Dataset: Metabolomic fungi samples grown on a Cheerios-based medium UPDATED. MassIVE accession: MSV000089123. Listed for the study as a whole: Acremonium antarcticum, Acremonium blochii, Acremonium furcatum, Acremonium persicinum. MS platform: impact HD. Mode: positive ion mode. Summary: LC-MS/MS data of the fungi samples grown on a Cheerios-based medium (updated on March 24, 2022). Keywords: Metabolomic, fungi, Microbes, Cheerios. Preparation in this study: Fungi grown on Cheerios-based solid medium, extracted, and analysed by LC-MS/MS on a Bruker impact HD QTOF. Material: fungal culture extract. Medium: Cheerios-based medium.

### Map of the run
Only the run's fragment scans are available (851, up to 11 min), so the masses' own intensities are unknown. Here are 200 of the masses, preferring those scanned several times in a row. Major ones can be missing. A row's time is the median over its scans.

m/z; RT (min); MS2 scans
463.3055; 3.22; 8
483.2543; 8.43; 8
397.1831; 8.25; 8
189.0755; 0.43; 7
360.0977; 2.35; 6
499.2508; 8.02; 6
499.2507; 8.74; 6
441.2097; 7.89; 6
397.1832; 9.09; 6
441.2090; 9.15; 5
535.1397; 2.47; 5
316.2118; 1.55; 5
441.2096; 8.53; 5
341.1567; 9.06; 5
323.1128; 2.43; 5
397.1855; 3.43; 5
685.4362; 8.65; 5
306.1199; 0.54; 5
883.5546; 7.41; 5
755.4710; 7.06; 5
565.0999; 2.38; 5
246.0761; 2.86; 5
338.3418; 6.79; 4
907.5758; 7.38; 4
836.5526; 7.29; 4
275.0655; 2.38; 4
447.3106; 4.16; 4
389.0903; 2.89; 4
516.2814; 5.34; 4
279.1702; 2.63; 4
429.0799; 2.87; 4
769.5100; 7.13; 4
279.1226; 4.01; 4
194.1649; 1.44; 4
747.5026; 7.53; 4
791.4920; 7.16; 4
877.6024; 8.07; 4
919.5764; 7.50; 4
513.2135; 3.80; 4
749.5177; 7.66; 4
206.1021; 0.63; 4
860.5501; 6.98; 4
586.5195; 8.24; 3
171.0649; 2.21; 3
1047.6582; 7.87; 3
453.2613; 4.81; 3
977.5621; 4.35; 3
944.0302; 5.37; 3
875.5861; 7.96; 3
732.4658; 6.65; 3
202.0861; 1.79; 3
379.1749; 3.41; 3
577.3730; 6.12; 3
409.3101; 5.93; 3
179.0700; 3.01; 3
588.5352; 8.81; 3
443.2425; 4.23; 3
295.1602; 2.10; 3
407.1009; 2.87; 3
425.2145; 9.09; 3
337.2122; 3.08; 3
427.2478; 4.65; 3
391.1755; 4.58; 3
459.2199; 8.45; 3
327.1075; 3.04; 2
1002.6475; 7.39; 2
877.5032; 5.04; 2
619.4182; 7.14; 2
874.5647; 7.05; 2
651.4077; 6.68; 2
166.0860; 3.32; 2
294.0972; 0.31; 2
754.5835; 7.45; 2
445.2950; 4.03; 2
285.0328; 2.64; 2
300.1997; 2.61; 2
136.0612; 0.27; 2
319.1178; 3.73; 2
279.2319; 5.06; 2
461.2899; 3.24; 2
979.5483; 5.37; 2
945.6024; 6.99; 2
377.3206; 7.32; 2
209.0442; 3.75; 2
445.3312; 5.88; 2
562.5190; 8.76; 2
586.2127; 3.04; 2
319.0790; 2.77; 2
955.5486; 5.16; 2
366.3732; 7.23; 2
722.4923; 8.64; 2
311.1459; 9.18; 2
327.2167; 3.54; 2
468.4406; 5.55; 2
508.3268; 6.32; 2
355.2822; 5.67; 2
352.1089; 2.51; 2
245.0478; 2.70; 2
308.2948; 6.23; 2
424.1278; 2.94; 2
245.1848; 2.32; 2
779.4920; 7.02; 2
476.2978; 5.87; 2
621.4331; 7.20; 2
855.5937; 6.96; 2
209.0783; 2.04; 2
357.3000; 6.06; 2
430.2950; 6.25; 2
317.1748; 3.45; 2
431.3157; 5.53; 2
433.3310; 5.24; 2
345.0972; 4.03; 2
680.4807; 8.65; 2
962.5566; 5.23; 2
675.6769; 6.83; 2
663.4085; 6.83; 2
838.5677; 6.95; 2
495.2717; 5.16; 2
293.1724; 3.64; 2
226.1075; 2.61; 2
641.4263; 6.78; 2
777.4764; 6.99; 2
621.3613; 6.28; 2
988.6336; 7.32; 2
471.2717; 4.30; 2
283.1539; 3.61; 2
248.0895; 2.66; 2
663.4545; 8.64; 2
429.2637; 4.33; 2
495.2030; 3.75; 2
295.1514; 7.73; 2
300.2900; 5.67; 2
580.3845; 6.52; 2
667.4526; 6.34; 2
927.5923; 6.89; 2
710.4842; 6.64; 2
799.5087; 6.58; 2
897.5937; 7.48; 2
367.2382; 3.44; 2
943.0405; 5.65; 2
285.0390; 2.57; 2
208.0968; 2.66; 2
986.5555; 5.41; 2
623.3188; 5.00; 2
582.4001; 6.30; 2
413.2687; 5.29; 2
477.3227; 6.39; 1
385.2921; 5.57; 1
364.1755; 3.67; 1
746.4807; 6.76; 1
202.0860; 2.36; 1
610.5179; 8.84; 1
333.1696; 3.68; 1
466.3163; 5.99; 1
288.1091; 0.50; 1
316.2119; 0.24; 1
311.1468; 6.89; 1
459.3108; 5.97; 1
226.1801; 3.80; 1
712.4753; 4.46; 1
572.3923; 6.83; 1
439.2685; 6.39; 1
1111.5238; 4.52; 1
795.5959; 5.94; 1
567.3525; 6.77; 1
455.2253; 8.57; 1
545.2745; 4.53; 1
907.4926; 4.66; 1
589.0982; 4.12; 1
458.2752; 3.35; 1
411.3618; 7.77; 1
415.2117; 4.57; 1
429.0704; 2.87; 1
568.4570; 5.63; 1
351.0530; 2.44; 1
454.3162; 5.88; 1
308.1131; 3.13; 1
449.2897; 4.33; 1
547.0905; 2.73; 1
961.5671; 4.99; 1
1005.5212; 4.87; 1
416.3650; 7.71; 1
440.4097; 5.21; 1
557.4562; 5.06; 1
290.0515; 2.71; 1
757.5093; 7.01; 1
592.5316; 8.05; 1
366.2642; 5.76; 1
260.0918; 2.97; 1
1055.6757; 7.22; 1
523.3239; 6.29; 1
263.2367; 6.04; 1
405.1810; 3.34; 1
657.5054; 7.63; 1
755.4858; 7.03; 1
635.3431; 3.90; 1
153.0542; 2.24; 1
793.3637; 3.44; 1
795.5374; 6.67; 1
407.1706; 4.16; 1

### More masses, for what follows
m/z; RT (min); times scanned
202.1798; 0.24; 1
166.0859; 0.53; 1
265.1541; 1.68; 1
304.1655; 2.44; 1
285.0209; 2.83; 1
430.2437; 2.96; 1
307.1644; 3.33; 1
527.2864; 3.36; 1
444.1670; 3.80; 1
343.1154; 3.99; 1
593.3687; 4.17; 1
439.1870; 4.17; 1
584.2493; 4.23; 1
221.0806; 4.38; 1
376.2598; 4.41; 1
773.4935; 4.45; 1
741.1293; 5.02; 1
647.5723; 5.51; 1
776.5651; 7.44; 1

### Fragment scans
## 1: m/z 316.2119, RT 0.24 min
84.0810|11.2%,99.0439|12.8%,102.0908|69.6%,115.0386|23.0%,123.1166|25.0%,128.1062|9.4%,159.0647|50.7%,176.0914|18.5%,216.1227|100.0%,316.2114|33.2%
Tentatively COC(=O)CCC(=O)OCCN1C(C)(C)CC(O)CC1(C)C or a related isomer (C16H29NO5, [M+H]+). Confidence 0.52.
Fragment ions: 316.2114 precursor; 216.1227 C10H18NO4+; 176.0914 C7H14NO4+; 159.0647 C7H11O4+; 128.1062 C7H14NO+; 123.1166 C9H15+; 115.0386 C5H7O3+; 102.0908 C5H12NO+; 99.0439 C5H7O2+; 84.0810 C5H10N+
Ranked candidates for C16H29NO5 [M+H]+: 37% COC(=O)CCC(=O)OCCN1C(C)(C)CC(O)CC1(C)C; 6% C=C(CC(=O)OC)OOCCN1C(C)(C)CC(O)CC1(C)C; 3% COC(=O)CCC(=O)OCCN1C(C)(C)CCC(O)C1(C)C; 54% none of these

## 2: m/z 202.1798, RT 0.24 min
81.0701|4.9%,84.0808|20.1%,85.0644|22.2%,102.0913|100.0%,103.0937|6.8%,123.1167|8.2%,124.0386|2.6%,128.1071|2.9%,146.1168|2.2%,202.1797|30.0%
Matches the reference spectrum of 4-Hydroxy-1-(2-hydroxyethyl)-2,2,6,6-tetramethylpiperidine. Formula C11H23NO2, ion [M+H]+, structure C1(O)CC(C)(C)N(CCO)C(C)(C)C1.
Fragment ions: 202.1797 precursor; 146.1168 C7H16NO2+ loss of C4H8; 128.1071 C7H14NO+ loss of C4H10O; 123.1167 C9H15+; 102.0913 C5H12NO+; 85.0644 C5H9O+; 84.0808 C5H10N+ tetrahydropyridinium (piperidine type); 81.0701 C6H9+

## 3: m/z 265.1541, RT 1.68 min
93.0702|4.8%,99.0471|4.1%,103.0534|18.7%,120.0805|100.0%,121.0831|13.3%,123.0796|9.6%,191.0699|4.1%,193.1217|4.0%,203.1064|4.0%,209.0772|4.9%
Tentatively Phenylalanylvaline, CC(C)C(NC(=O)C(N)Cc1ccccc1)C(=O)O or a related isomer (C14H20N2O3, [M+H]+). Confidence 0.65. Class: Carboxylic acids and derivatives.
Fragment ions: 191.0699 C11H11O3+ loss of C3H10N2; 120.0805 C8H10N+; 103.0534 C8H7+; 93.0702 C7H9+

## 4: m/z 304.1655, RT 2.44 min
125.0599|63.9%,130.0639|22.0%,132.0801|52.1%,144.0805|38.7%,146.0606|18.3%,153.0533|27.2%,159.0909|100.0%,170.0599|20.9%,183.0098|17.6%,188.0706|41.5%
Tentatively tryptophylvaline, CC(C)C(NC(=O)C(N)Cc1c[nH]c2ccccc12)C(=O)O or a related isomer (C16H21N3O3, [M+H]+). Confidence 0.67.
Fragment ions: 188.0706 C11H10NO2+; 170.0599 C11H8NO+; 159.0909 C10H11N2+; 153.0533 C8H9O3+; 146.0606 C9H8NO+; 144.0805 C10H10N+; 132.0801 C9H10N+; 130.0639 C9H8N+; 125.0599 C7H9O2+

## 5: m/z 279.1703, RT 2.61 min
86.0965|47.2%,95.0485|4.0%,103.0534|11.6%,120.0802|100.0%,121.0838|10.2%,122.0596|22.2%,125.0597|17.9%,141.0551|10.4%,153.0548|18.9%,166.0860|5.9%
[M+H]+ of C15H22N2O3. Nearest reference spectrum H-Leu-Phe-OH, CC(C)CC(N)C(=O)NC(Cc1ccccc1)C(=O)O; the fit is partial, so an isomer is as likely. The isomer Phenylalanylisoleucine (CCC(C)C(NC(=O)C(N)Cc1ccccc1)C(=O)O) fits about as well.
Fragment ions: 166.0860 C9H12NO2+; 120.0802 C8H10N+; 103.0534 C8H7+; 86.0965 C5H12N+

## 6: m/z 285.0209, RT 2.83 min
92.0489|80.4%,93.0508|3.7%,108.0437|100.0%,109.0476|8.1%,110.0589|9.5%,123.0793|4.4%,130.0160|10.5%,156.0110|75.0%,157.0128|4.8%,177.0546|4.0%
Putatively Sulfachloropyridazine (C10H9ClN4O2S, [M+H]+): Nc1ccc(S(=O)(=O)Nc2ccc(Cl)nn2)cc1 Isomers are not excluded. Class: Benzenoids > Benzene and substituted derivatives.
Fragment ions: 156.0110 C6H6NO2S+; 130.0160 C4H5ClN3+; 110.0589 C6H8NO+; 108.0437 C6H6NO+; 92.0489 C6H6N+

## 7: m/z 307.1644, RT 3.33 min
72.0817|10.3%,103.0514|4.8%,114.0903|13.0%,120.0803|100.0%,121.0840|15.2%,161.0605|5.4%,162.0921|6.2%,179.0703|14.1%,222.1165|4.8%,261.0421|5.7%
Tentatively acetyl-phenylalanylvaline, CC(=O)NC(Cc1ccccc1)C(=O)NC(C(=O)O)C(C)C or a related isomer (C16H22N2O4, [M+H]+). Confidence 0.58.
Fragment ions: 179.0703 C10H11O3+; 120.0803 C8H10N+; 114.0903 C6H12NO+
Ranked candidates for C16H22N2O4 [M+H]+: 22% acetyl-phenylalanylvaline, CC(=O)NC(Cc1ccccc1)C(=O)NC(C(=O)O)C(C)C; 4% Acetyl-valyl-phenylalanine, CC(=O)NC(C(=O)NC(Cc1ccccc1)C(=O)O)C(C)C; 74% none of these

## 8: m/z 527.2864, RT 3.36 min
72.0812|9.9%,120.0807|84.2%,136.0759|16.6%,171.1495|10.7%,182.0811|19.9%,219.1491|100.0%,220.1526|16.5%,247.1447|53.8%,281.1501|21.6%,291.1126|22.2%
Tentatively Bilaid B, CC(C)C(NC(=O)C(N)Cc1ccccc1)C(=O)NC(C(=O)NC(Cc1ccc(O)cc1)C(=O)O)C(C)C or a related isomer (C28H38N4O6, [M+H]+). Confidence 0.62. Class: Carboxylic acids and derivatives.
Fragment ions: 291.1126 C18H15N2O2+; 281.1501 C14H21N2O4+; 247.1447 C14H19N2O2+; 219.1491 C13H19N2O+; 182.0811 C9H12NO3+; 171.1495 C9H19N2O+; 136.0759 C8H10NO+; 120.0807 C8H10N+; 72.0812 C4H10N+

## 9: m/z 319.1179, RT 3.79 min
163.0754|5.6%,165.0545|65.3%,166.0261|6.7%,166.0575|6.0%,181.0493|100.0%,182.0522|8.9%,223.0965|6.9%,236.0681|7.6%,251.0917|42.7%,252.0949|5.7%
Putatively Dechlorogriseofulvin (C17H18O6, [M+H]+): COC1=CC(=O)CC(C)C12Oc1cc(OC)cc(OC)c1C2=O. Belongs to Organoheterocyclic compounds / Benzofurans.
Fragment ions: 251.0917 C13H15O5+ loss of C4H4O; 223.0965 C12H15O4+ loss of C5H4O2; 181.0493 C9H9O4+; 165.0545 C9H9O3+; 163.0754 C10H11O2+

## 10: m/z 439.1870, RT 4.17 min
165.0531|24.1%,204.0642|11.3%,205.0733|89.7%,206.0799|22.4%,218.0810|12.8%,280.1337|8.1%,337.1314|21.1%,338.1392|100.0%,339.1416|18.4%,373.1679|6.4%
Tentative: Brasiliamide A (C24H26N2O6, [M+H]+), COc1cc(CC(=CNC(C)=O)N(CC(=O)Cc2ccccc2)C(C)=O)cc2c1OCO2, or a close isomer. (Organoheterocyclic compounds / Benzodioxoles).
Fragment ions: 338.1392 C20H20NO4+; 337.1314 C23H17N2O+; 280.1337 C18H18NO2+; 218.0810 C12H12NO3+; 206.0799 C11H12NO3+; 205.0733 C11H11NO3+•; 204.0642 C11H10NO3+

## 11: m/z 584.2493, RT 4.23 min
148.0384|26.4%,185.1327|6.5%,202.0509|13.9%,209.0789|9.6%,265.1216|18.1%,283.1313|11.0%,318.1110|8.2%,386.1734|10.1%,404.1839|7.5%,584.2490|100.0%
Tentatively Pyripyropene A, CC(=O)OCC1(C)C(OC(C)=O)CCC2(C)C1CC(OC(C)=O)C1(C)Oc3cc(-c4cccnc4)oc(=O)c3C(O)C21 (C31H37NO10, [M+H]+). Confidence 0.51. Class: Steroids and steroid derivatives.
Fragment ions: 584.2490 precursor; 404.1839 C25H26NO4+; 386.1734 C25H24NO3+; 318.1110 C20H16NO3+; 283.1313 C18H19O3+; 265.1216 C18H17O2+; 185.1327 C14H17+; 148.0384 C8H6NO2+
Ranked candidates for C31H37NO10 [M+H]+: 51% Pyripyropene A, CC(=O)OCC1(C)C(OC(C)=O)CCC2(C)C1CC(OC(C)=O)C1(C)Oc3cc(-c4cccnc4)oc(=O)c3C(O)C21; 7% CC(=O)OCC1(C)C(OC(C)=O)CCC2(C)C1CC(OC(C)=O)C1(C)Oc3cc(-c4ccncc4)oc(=O)c3C(O)C21; 5% CC(=O)OCC1(C)C(OC(C)=O)CCC2(C)C1CC(OC(C)=O)C1(C)Oc3cc(-c4ccccn4)oc(=O)c3C(O)C21; 37% none of these

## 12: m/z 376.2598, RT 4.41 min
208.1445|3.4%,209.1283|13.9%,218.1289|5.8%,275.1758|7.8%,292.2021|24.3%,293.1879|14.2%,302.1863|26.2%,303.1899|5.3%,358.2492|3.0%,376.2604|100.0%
[M+H]+ of C21H33N3O3, probably CC(C)(C)C(=O)Nc1cc(NC(=O)C(C)(C)C)cc(NC(=O)C(C)(C)C)c1. Confidence 0.71. Class: Benzene and substituted derivatives.
Fragment ions: 376.2604 precursor; 358.2492 C21H32N3O2+ loss of H2O; 302.1863 C17H24N3O2+ loss of C4H10O; 292.2021 C16H26N3O2+ loss of C5H8O; 275.1758 C16H23N2O2+; 218.1289 C12H16N3O+; 209.1283 C11H17N2O2+; 208.1445 C11H18N3O+
Ranked candidates for C21H33N3O3 [M+H]+: 71% CC(C)(C)C(=O)Nc1cc(NC(=O)C(C)(C)C)cc(NC(=O)C(C)(C)C)c1; 29% none of these

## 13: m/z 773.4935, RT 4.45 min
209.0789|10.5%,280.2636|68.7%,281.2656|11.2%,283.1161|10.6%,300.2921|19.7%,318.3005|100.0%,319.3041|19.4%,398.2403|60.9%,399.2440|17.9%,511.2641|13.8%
Appears at about the same time as scan 12, and the two masses fit one molecule, C21H33N3O3, as [M+H]+ there and [2M+Na]+ here. Tentatively CC(C)(C)C(=O)Nc1cc(NC(=O)C(C)(C)C)cc(NC(=O)C(C)(C)C)c1 (C21H33N3O3, [2M+Na]+). Confidence 0.61. Class: Benzene and substituted derivatives. Another ion of the same compound would help confirm this.
Fragment ions: 318.3005 C18H40NO3+; 280.2636 C18H34NO+

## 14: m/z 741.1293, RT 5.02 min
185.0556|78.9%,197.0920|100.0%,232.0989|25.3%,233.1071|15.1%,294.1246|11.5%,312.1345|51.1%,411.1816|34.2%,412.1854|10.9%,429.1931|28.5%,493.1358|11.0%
Level 2: Preussiadin A 130040 | C32H32N6O7S4 | [M+H]+ | CC(C)C12C(=O)N3C4Nc5ccccc5C4(C45c6ccccc6NC4N4C(=O)C6(CO)N(C)C(=O)C4(C5O)S6=S)C(O)C3(C(=O)N1C)S2=S The spectrum does not separate it from Leptosin C (CC(C)C12SSC3(C(=O)N1C)C(O)C1(C45c6ccccc6NC4N4C(=O)C6(CO)SSC4(C(=O)N6C)C5O)c4ccccc4NC1N3C2=O). (Organoheterocyclic compounds > Indoles and derivatives)

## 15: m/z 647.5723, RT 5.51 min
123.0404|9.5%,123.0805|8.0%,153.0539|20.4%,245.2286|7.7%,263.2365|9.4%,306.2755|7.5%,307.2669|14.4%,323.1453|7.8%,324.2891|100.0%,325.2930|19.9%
Tentatively the lipid NAE 18:2 (C20H37NO2, [2M+H]+). Another ion of the same compound would help confirm this. Confidence 0.69.
Fragment ions: 324.2891 C20H38NO2+; 263.2365 C18H31O+; 153.0539 C8H9O3+; 123.0404 C2H7N2O4+

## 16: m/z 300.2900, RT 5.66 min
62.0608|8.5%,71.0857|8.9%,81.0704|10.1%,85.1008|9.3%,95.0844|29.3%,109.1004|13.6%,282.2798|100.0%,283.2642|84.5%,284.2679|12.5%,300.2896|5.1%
[M+H]+ of C18H37NO2; probably Palmitoylethanolamide, CCCCCCCCCCCCCCCC(=O)NCCO or a near isomer. Confidence 0.73. Class: Organonitrogen compounds.
Fragment ions: 300.2896 precursor; 282.2798 C18H36NO+ loss of H2O; 109.1004 C8H13+; 95.0844 C7H11+; 85.1008 C6H13+; 81.0704 C6H9+; 71.0857 C5H11+; 62.0608 C2H8NO+

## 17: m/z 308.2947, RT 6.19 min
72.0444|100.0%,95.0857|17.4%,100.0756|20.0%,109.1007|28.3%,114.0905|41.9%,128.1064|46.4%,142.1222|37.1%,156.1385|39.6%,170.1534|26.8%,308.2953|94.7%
Tentatively the lipid FA 18:2 amide of dimethylamine (C20H37NO, [M+H]+). Confidence 0.59.
Fragment ions: 308.2953 precursor; 170.1534 C10H20NO+; 156.1385 C9H18NO+; 142.1222 C8H16NO+; 128.1064 C7H14NO+; 114.0905 C6H12NO+; 109.1007 C8H13+; 100.0756 C5H10NO+; 95.0857 C7H11+; 72.0444 C3H6NO+

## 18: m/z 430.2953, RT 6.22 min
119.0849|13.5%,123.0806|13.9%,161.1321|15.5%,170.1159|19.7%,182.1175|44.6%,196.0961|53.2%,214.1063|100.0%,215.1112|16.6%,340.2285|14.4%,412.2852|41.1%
Level 3: C26H39NO4 | [M+H]+ | C1=CC(C2(C)OC2C)C(C(=O)c2c(O)c(C(C)CC)n(C)c2O)C2C(C)CC(C)CC12 or isomer.
Fragment ions: 412.2852 C26H38NO3+ loss of H2O; 214.1063 C10H16NO4+; 196.0961 C10H14NO3+; 182.1175 C10H16NO2+; 161.1321 C12H17+; 119.0849 C9H11+

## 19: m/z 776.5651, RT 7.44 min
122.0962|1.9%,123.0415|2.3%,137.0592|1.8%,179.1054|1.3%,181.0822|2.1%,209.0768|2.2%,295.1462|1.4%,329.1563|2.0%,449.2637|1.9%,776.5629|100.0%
Probably HexCer 37:3;O3, C43H79NO9, as [M+Na]+. Another ion of the same compound would help confirm this. Confidence 0.88.
Fragment ions: 776.5629 precursor; 329.1563 C14H26NaO7+; 209.0768 C9H14NaO4+; 181.0822 C8H14NaO3+; 179.1054 C11H15O2+; 137.0592 C8H9O2+; 123.0415 C5H8NaO2+; 122.0962 C8H12N+

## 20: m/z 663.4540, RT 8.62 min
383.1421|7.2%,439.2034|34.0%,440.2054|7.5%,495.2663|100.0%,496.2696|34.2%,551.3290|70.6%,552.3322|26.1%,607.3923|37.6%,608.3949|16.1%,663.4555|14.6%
Tris(2,4-di-tert-butylphenyl)phosphate, C42H63O4P, [M+H]+, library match (level 2). SMILES CC(C)(C)c1ccc(OP(=O)(Oc2ccc(C(C)(C)C)cc2C(C)(C)C)Oc2ccc(C(C)(C)C)cc2C(C)(C)C)c(C(C)(C)C)c1. Compound class: Organic acids and derivatives / Organic phosphoric acids and derivatives.
Fragment ions: 663.4555 precursor; 607.3923 C38H56O4P+ loss of C4H8; 551.3290 C34H48O4P+; 495.2663 C30H40O4P+; 439.2034 C26H32O4P+

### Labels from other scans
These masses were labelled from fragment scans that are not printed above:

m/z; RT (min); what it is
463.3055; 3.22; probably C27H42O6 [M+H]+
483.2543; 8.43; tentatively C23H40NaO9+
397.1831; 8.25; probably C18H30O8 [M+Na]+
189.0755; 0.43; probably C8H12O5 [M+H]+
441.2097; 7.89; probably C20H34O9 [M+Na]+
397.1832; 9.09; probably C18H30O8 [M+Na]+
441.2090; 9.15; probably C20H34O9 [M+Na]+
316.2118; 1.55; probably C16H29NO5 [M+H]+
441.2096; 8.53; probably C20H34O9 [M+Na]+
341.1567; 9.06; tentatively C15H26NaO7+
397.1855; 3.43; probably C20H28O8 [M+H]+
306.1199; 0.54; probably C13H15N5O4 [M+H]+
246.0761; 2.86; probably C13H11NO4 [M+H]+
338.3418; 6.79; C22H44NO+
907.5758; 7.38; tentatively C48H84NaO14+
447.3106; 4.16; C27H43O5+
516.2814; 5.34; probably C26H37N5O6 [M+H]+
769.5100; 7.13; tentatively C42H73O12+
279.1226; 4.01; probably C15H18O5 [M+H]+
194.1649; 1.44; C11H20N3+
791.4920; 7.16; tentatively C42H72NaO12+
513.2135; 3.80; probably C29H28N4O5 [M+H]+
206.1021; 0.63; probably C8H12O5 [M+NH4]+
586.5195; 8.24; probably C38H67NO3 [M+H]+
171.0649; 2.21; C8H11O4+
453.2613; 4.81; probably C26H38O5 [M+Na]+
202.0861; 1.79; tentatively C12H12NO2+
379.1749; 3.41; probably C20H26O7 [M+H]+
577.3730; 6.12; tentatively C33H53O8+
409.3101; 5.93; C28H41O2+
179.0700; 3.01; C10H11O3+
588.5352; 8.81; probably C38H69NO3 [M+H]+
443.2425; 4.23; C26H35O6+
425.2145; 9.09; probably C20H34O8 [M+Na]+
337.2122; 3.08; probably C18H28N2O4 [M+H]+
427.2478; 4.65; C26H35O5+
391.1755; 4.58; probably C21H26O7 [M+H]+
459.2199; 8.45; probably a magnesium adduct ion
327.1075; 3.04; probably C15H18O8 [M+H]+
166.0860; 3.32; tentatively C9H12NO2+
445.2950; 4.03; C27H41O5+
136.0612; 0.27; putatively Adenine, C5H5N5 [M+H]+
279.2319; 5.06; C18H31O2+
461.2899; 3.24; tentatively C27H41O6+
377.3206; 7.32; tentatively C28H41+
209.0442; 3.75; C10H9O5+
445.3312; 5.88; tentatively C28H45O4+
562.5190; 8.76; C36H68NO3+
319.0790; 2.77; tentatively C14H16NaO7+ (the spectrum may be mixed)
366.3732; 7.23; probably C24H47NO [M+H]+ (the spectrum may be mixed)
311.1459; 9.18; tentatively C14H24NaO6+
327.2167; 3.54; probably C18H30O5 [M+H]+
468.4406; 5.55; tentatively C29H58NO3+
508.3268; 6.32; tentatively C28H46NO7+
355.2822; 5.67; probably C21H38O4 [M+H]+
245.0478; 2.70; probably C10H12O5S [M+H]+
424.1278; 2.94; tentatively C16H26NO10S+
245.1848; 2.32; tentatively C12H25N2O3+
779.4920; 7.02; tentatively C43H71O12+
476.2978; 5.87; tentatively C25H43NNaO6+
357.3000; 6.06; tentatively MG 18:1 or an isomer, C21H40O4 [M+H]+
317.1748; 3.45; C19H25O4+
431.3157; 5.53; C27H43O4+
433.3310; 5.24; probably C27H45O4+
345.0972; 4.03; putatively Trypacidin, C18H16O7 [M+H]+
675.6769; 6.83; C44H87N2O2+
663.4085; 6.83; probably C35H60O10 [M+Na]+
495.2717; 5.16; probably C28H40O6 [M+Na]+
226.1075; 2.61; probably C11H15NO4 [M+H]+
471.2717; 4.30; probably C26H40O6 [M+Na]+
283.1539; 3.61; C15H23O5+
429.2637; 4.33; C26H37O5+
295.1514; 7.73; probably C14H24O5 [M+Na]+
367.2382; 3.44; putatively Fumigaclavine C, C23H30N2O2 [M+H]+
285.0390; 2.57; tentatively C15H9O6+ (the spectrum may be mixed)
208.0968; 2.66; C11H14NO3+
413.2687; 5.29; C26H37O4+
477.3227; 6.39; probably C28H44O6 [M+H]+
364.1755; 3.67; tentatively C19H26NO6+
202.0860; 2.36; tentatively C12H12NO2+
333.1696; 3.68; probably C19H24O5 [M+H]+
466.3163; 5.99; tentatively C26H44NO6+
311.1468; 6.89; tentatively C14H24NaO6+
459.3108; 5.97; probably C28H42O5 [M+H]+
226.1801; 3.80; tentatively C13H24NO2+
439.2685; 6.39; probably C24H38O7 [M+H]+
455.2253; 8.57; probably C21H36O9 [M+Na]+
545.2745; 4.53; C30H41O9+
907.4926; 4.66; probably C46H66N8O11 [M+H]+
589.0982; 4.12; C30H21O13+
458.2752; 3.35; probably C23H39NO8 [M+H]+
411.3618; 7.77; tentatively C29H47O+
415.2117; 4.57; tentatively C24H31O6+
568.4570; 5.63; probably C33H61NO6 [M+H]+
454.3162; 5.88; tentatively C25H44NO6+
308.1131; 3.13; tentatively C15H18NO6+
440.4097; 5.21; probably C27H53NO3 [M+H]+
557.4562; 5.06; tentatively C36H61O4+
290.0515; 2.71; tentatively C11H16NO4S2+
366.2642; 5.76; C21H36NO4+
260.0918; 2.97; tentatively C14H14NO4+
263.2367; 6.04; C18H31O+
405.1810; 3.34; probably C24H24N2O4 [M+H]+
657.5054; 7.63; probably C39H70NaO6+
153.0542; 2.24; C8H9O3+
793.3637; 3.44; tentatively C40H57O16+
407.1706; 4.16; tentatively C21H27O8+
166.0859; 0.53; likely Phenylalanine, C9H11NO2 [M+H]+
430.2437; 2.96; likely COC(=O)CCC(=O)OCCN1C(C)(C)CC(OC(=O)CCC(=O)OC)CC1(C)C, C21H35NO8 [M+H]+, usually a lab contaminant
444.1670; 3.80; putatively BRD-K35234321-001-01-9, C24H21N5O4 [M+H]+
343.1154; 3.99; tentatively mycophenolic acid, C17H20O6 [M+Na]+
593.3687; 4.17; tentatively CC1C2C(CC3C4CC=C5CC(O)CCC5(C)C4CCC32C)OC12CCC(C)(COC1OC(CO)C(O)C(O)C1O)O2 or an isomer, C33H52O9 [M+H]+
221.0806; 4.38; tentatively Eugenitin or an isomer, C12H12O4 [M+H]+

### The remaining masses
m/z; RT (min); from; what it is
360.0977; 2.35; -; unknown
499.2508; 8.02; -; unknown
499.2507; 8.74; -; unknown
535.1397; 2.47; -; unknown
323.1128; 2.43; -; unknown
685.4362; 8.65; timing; probably [M+Na]+ of the molecule that gives 663.4545 (putatively Tris(2,4-di-tert-butylphenyl)phosphate), usually a lab contaminant
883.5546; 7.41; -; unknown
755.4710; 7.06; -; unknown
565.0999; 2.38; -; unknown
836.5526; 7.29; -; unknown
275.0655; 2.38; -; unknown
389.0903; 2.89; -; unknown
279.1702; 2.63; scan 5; tentatively H-Leu-Phe-OH or an isomer, C15H22N2O3 [M+H]+
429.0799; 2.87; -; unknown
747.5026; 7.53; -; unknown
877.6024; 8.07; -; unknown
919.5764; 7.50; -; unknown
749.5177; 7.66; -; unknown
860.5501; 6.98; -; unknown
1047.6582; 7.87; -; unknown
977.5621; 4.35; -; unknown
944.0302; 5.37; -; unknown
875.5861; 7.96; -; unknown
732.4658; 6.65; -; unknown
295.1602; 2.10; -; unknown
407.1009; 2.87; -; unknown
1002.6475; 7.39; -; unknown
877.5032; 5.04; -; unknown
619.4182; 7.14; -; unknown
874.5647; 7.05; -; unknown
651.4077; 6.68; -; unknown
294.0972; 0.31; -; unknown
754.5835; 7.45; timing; probably [M+H]+ of the molecule that gives 776.5651 (likely HexCer 37:3;O3)
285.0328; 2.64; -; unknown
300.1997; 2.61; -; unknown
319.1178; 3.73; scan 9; putatively Dechlorogriseofulvin, C17H18O6 [M+H]+
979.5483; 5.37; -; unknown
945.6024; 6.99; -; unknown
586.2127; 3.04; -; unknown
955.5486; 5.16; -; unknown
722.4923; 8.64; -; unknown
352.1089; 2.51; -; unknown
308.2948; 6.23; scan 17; tentatively FA 18:2 amide of dimethylamine, C20H37NO [M+H]+
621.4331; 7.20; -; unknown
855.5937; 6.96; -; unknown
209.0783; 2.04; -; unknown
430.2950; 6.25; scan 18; tentatively CCC(C)c1c(O)c(C(=O)C2C3C(C)CC(C)CC3C=CC2C2(C)OC2C)c(O)n1C or an isomer, C26H39NO4 [M+H]+
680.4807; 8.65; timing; probably [M+NH4]+ of the molecule that gives 663.4545 (putatively Tris(2,4-di-tert-butylphenyl)phosphate), usually a lab contaminant
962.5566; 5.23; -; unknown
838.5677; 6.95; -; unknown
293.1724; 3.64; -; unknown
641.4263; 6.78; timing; probably [M+H]+ of the molecule that gives 663.4085 (C35H60O10)
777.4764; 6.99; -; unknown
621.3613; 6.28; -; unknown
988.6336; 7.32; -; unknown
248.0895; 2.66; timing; probably [M+Na]+ of the molecule that gives 226.1075 (C11H15NO4)
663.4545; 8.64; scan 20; putatively Tris(2,4-di-tert-butylphenyl)phosphate, C42H63O4P [M+H]+, usually a lab contaminant
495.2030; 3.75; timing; probably [M+H-H2O]+ of the molecule that gives 513.2135 (C29H28N4O5)
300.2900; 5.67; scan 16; likely Palmitoylethanolamide or an isomer, C18H37NO2 [M+H]+
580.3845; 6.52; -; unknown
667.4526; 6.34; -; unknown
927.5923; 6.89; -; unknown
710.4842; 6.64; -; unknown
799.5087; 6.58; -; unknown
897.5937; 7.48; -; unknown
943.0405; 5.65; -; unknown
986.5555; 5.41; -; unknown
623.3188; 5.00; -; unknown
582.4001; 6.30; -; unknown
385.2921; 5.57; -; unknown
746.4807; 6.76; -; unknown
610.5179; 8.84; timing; probably [M+Na]+ of the molecule that gives 588.5352 (C38H69NO3)
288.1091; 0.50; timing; probably [M+H-H2O]+ of the molecule that gives 306.1199 (C13H15N5O4)
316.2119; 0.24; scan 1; tentatively COC(=O)CCC(=O)OCCN1C(C)(C)CC(O)CC1(C)C or an isomer, C16H29NO5 [M+H]+, usually a lab contaminant
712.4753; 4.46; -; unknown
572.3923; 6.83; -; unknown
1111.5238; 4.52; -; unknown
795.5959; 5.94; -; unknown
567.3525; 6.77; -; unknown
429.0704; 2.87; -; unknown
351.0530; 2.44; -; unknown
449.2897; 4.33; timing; probably [M+H]+ of the molecule that gives 471.2717 (C26H40O6)
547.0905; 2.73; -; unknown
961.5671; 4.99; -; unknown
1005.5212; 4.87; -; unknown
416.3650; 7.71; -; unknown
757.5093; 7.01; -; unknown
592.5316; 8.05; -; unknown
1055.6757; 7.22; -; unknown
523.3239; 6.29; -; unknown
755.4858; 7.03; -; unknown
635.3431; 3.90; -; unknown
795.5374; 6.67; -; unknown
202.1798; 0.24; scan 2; putatively 4-Hydroxy-1-(2-hydroxyethyl)-2,2,6,6-tetramethylpiperidine, C11H23NO2 [M+H]+, usually a lab contaminant
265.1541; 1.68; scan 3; tentatively Phenylalanylvaline or an isomer, C14H20N2O3 [M+H]+
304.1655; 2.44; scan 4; tentatively tryptophylvaline or an isomer, C16H21N3O3 [M+H]+
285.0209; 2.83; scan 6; putatively Sulfachloropyridazine, C10H9ClN4O2S [M+H]+, often an added standard
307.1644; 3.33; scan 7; tentatively acetyl-phenylalanylvaline or an isomer, C16H22N2O4 [M+H]+
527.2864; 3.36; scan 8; tentatively Bilaid B or an isomer, C28H38N4O6 [M+H]+
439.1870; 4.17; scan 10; tentatively Brasiliamide A or an isomer, C24H26N2O6 [M+H]+
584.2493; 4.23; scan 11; tentatively Pyripyropene A, C31H37NO10 [M+H]+
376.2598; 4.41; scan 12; likely CC(C)(C)C(=O)Nc1cc(NC(=O)C(C)(C)C)cc(NC(=O)C(C)(C)C)c1, C21H33N3O3 [M+H]+, usually a lab contaminant
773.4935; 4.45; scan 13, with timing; probably [2M+Na]+ of the molecule that gives 376.2598 (C21H33N3O3), usually a lab contaminant
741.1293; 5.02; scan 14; putatively Preussiadin A 130040 or an isomer, C32H32N6O7S4 [M+H]+
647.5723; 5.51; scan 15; tentatively NAE 18:2, C20H37NO2 [2M+H]+
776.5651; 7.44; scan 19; likely HexCer 37:3;O3, C43H79NO9 [M+Na]+

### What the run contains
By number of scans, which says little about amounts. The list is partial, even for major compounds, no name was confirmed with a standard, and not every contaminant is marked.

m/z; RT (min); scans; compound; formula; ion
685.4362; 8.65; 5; putatively Tris(2,4-di-tert-butylphenyl)phosphate, usually a lab contaminant; C42H63O4P; probably [M+Na]+
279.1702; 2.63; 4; tentatively H-Leu-Phe-OH or an isomer; C15H22N2O3; [M+H]+
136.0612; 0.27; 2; putatively Adenine; C5H5N5; [M+H]+
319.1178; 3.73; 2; putatively Dechlorogriseofulvin; C17H18O6; [M+H]+
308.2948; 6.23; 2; tentatively FA 18:2 amide of dimethylamine; C20H37NO; [M+H]+
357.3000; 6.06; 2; tentatively MG 18:1 or an isomer; C21H40O4; [M+H]+
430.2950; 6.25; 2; tentatively CCC(C)c1c(O)c(C(=O)C2C3C(C)CC(C)CC3C=CC2C2(C)OC2C)c(O)n1C or an isomer; C26H39NO4; [M+H]+
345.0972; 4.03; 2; putatively Trypacidin; C18H16O7; [M+H]+
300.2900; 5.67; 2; likely Palmitoylethanolamide or an isomer; C18H37NO2; [M+H]+
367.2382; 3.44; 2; putatively Fumigaclavine C; C23H30N2O2; [M+H]+
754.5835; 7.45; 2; likely HexCer 37:3;O3; C43H79NO9; probably [M+H]+
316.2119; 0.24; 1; tentatively COC(=O)CCC(=O)OCCN1C(C)(C)CC(O)CC1(C)C or an isomer, usually a lab contaminant; C16H29NO5; [M+H]+
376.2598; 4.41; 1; likely CC(C)(C)C(=O)Nc1cc(NC(=O)C(C)(C)C)cc(NC(=O)C(C)(C)C)c1, usually a lab contaminant; C21H33N3O3; [M+H]+
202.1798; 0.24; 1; putatively 4-Hydroxy-1-(2-hydroxyethyl)-2,2,6,6-tetramethylpiperidine, usually a lab contaminant; C11H23NO2; [M+H]+
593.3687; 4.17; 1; tentatively CC1C2C(CC3C4CC=C5CC(O)CCC5(C)C4CCC32C)OC12CCC(C)(COC1OC(CO)C(O)C(O)C1O)O2 or an isomer; C33H52O9; [M+H]+
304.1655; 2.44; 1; tentatively tryptophylvaline or an isomer; C16H21N3O3; [M+H]+
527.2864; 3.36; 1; tentatively Bilaid B or an isomer; C28H38N4O6; [M+H]+
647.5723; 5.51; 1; tentatively NAE 18:2; C20H37NO2; [2M+H]+
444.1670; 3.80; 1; putatively BRD-K35234321-001-01-9; C24H21N5O4; [M+H]+
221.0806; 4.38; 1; tentatively Eugenitin or an isomer; C12H12O4; [M+H]+
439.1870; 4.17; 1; tentatively Brasiliamide A or an isomer; C24H26N2O6; [M+H]+
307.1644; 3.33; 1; tentatively acetyl-phenylalanylvaline or an isomer; C16H22N2O4; [M+H]+
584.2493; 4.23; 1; tentatively Pyripyropene A; C31H37NO10; [M+H]+
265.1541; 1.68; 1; tentatively Phenylalanylvaline or an isomer; C14H20N2O3; [M+H]+
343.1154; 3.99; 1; tentatively mycophenolic acid; C17H20O6; [M+Na]+
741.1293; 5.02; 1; putatively Preussiadin A 130040 or an isomer; C32H32N6O7S4; [M+H]+
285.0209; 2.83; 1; putatively Sulfachloropyridazine, often an added standard; C10H9ClN4O2S; [M+H]+
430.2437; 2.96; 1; likely COC(=O)CCC(=O)OCCN1C(C)(C)CC(OC(=O)CCC(=O)OC)CC1(C)C, usually a lab contaminant; C21H35NO8; [M+H]+
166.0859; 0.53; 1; likely Phenylalanine; C9H11NO2; [M+H]+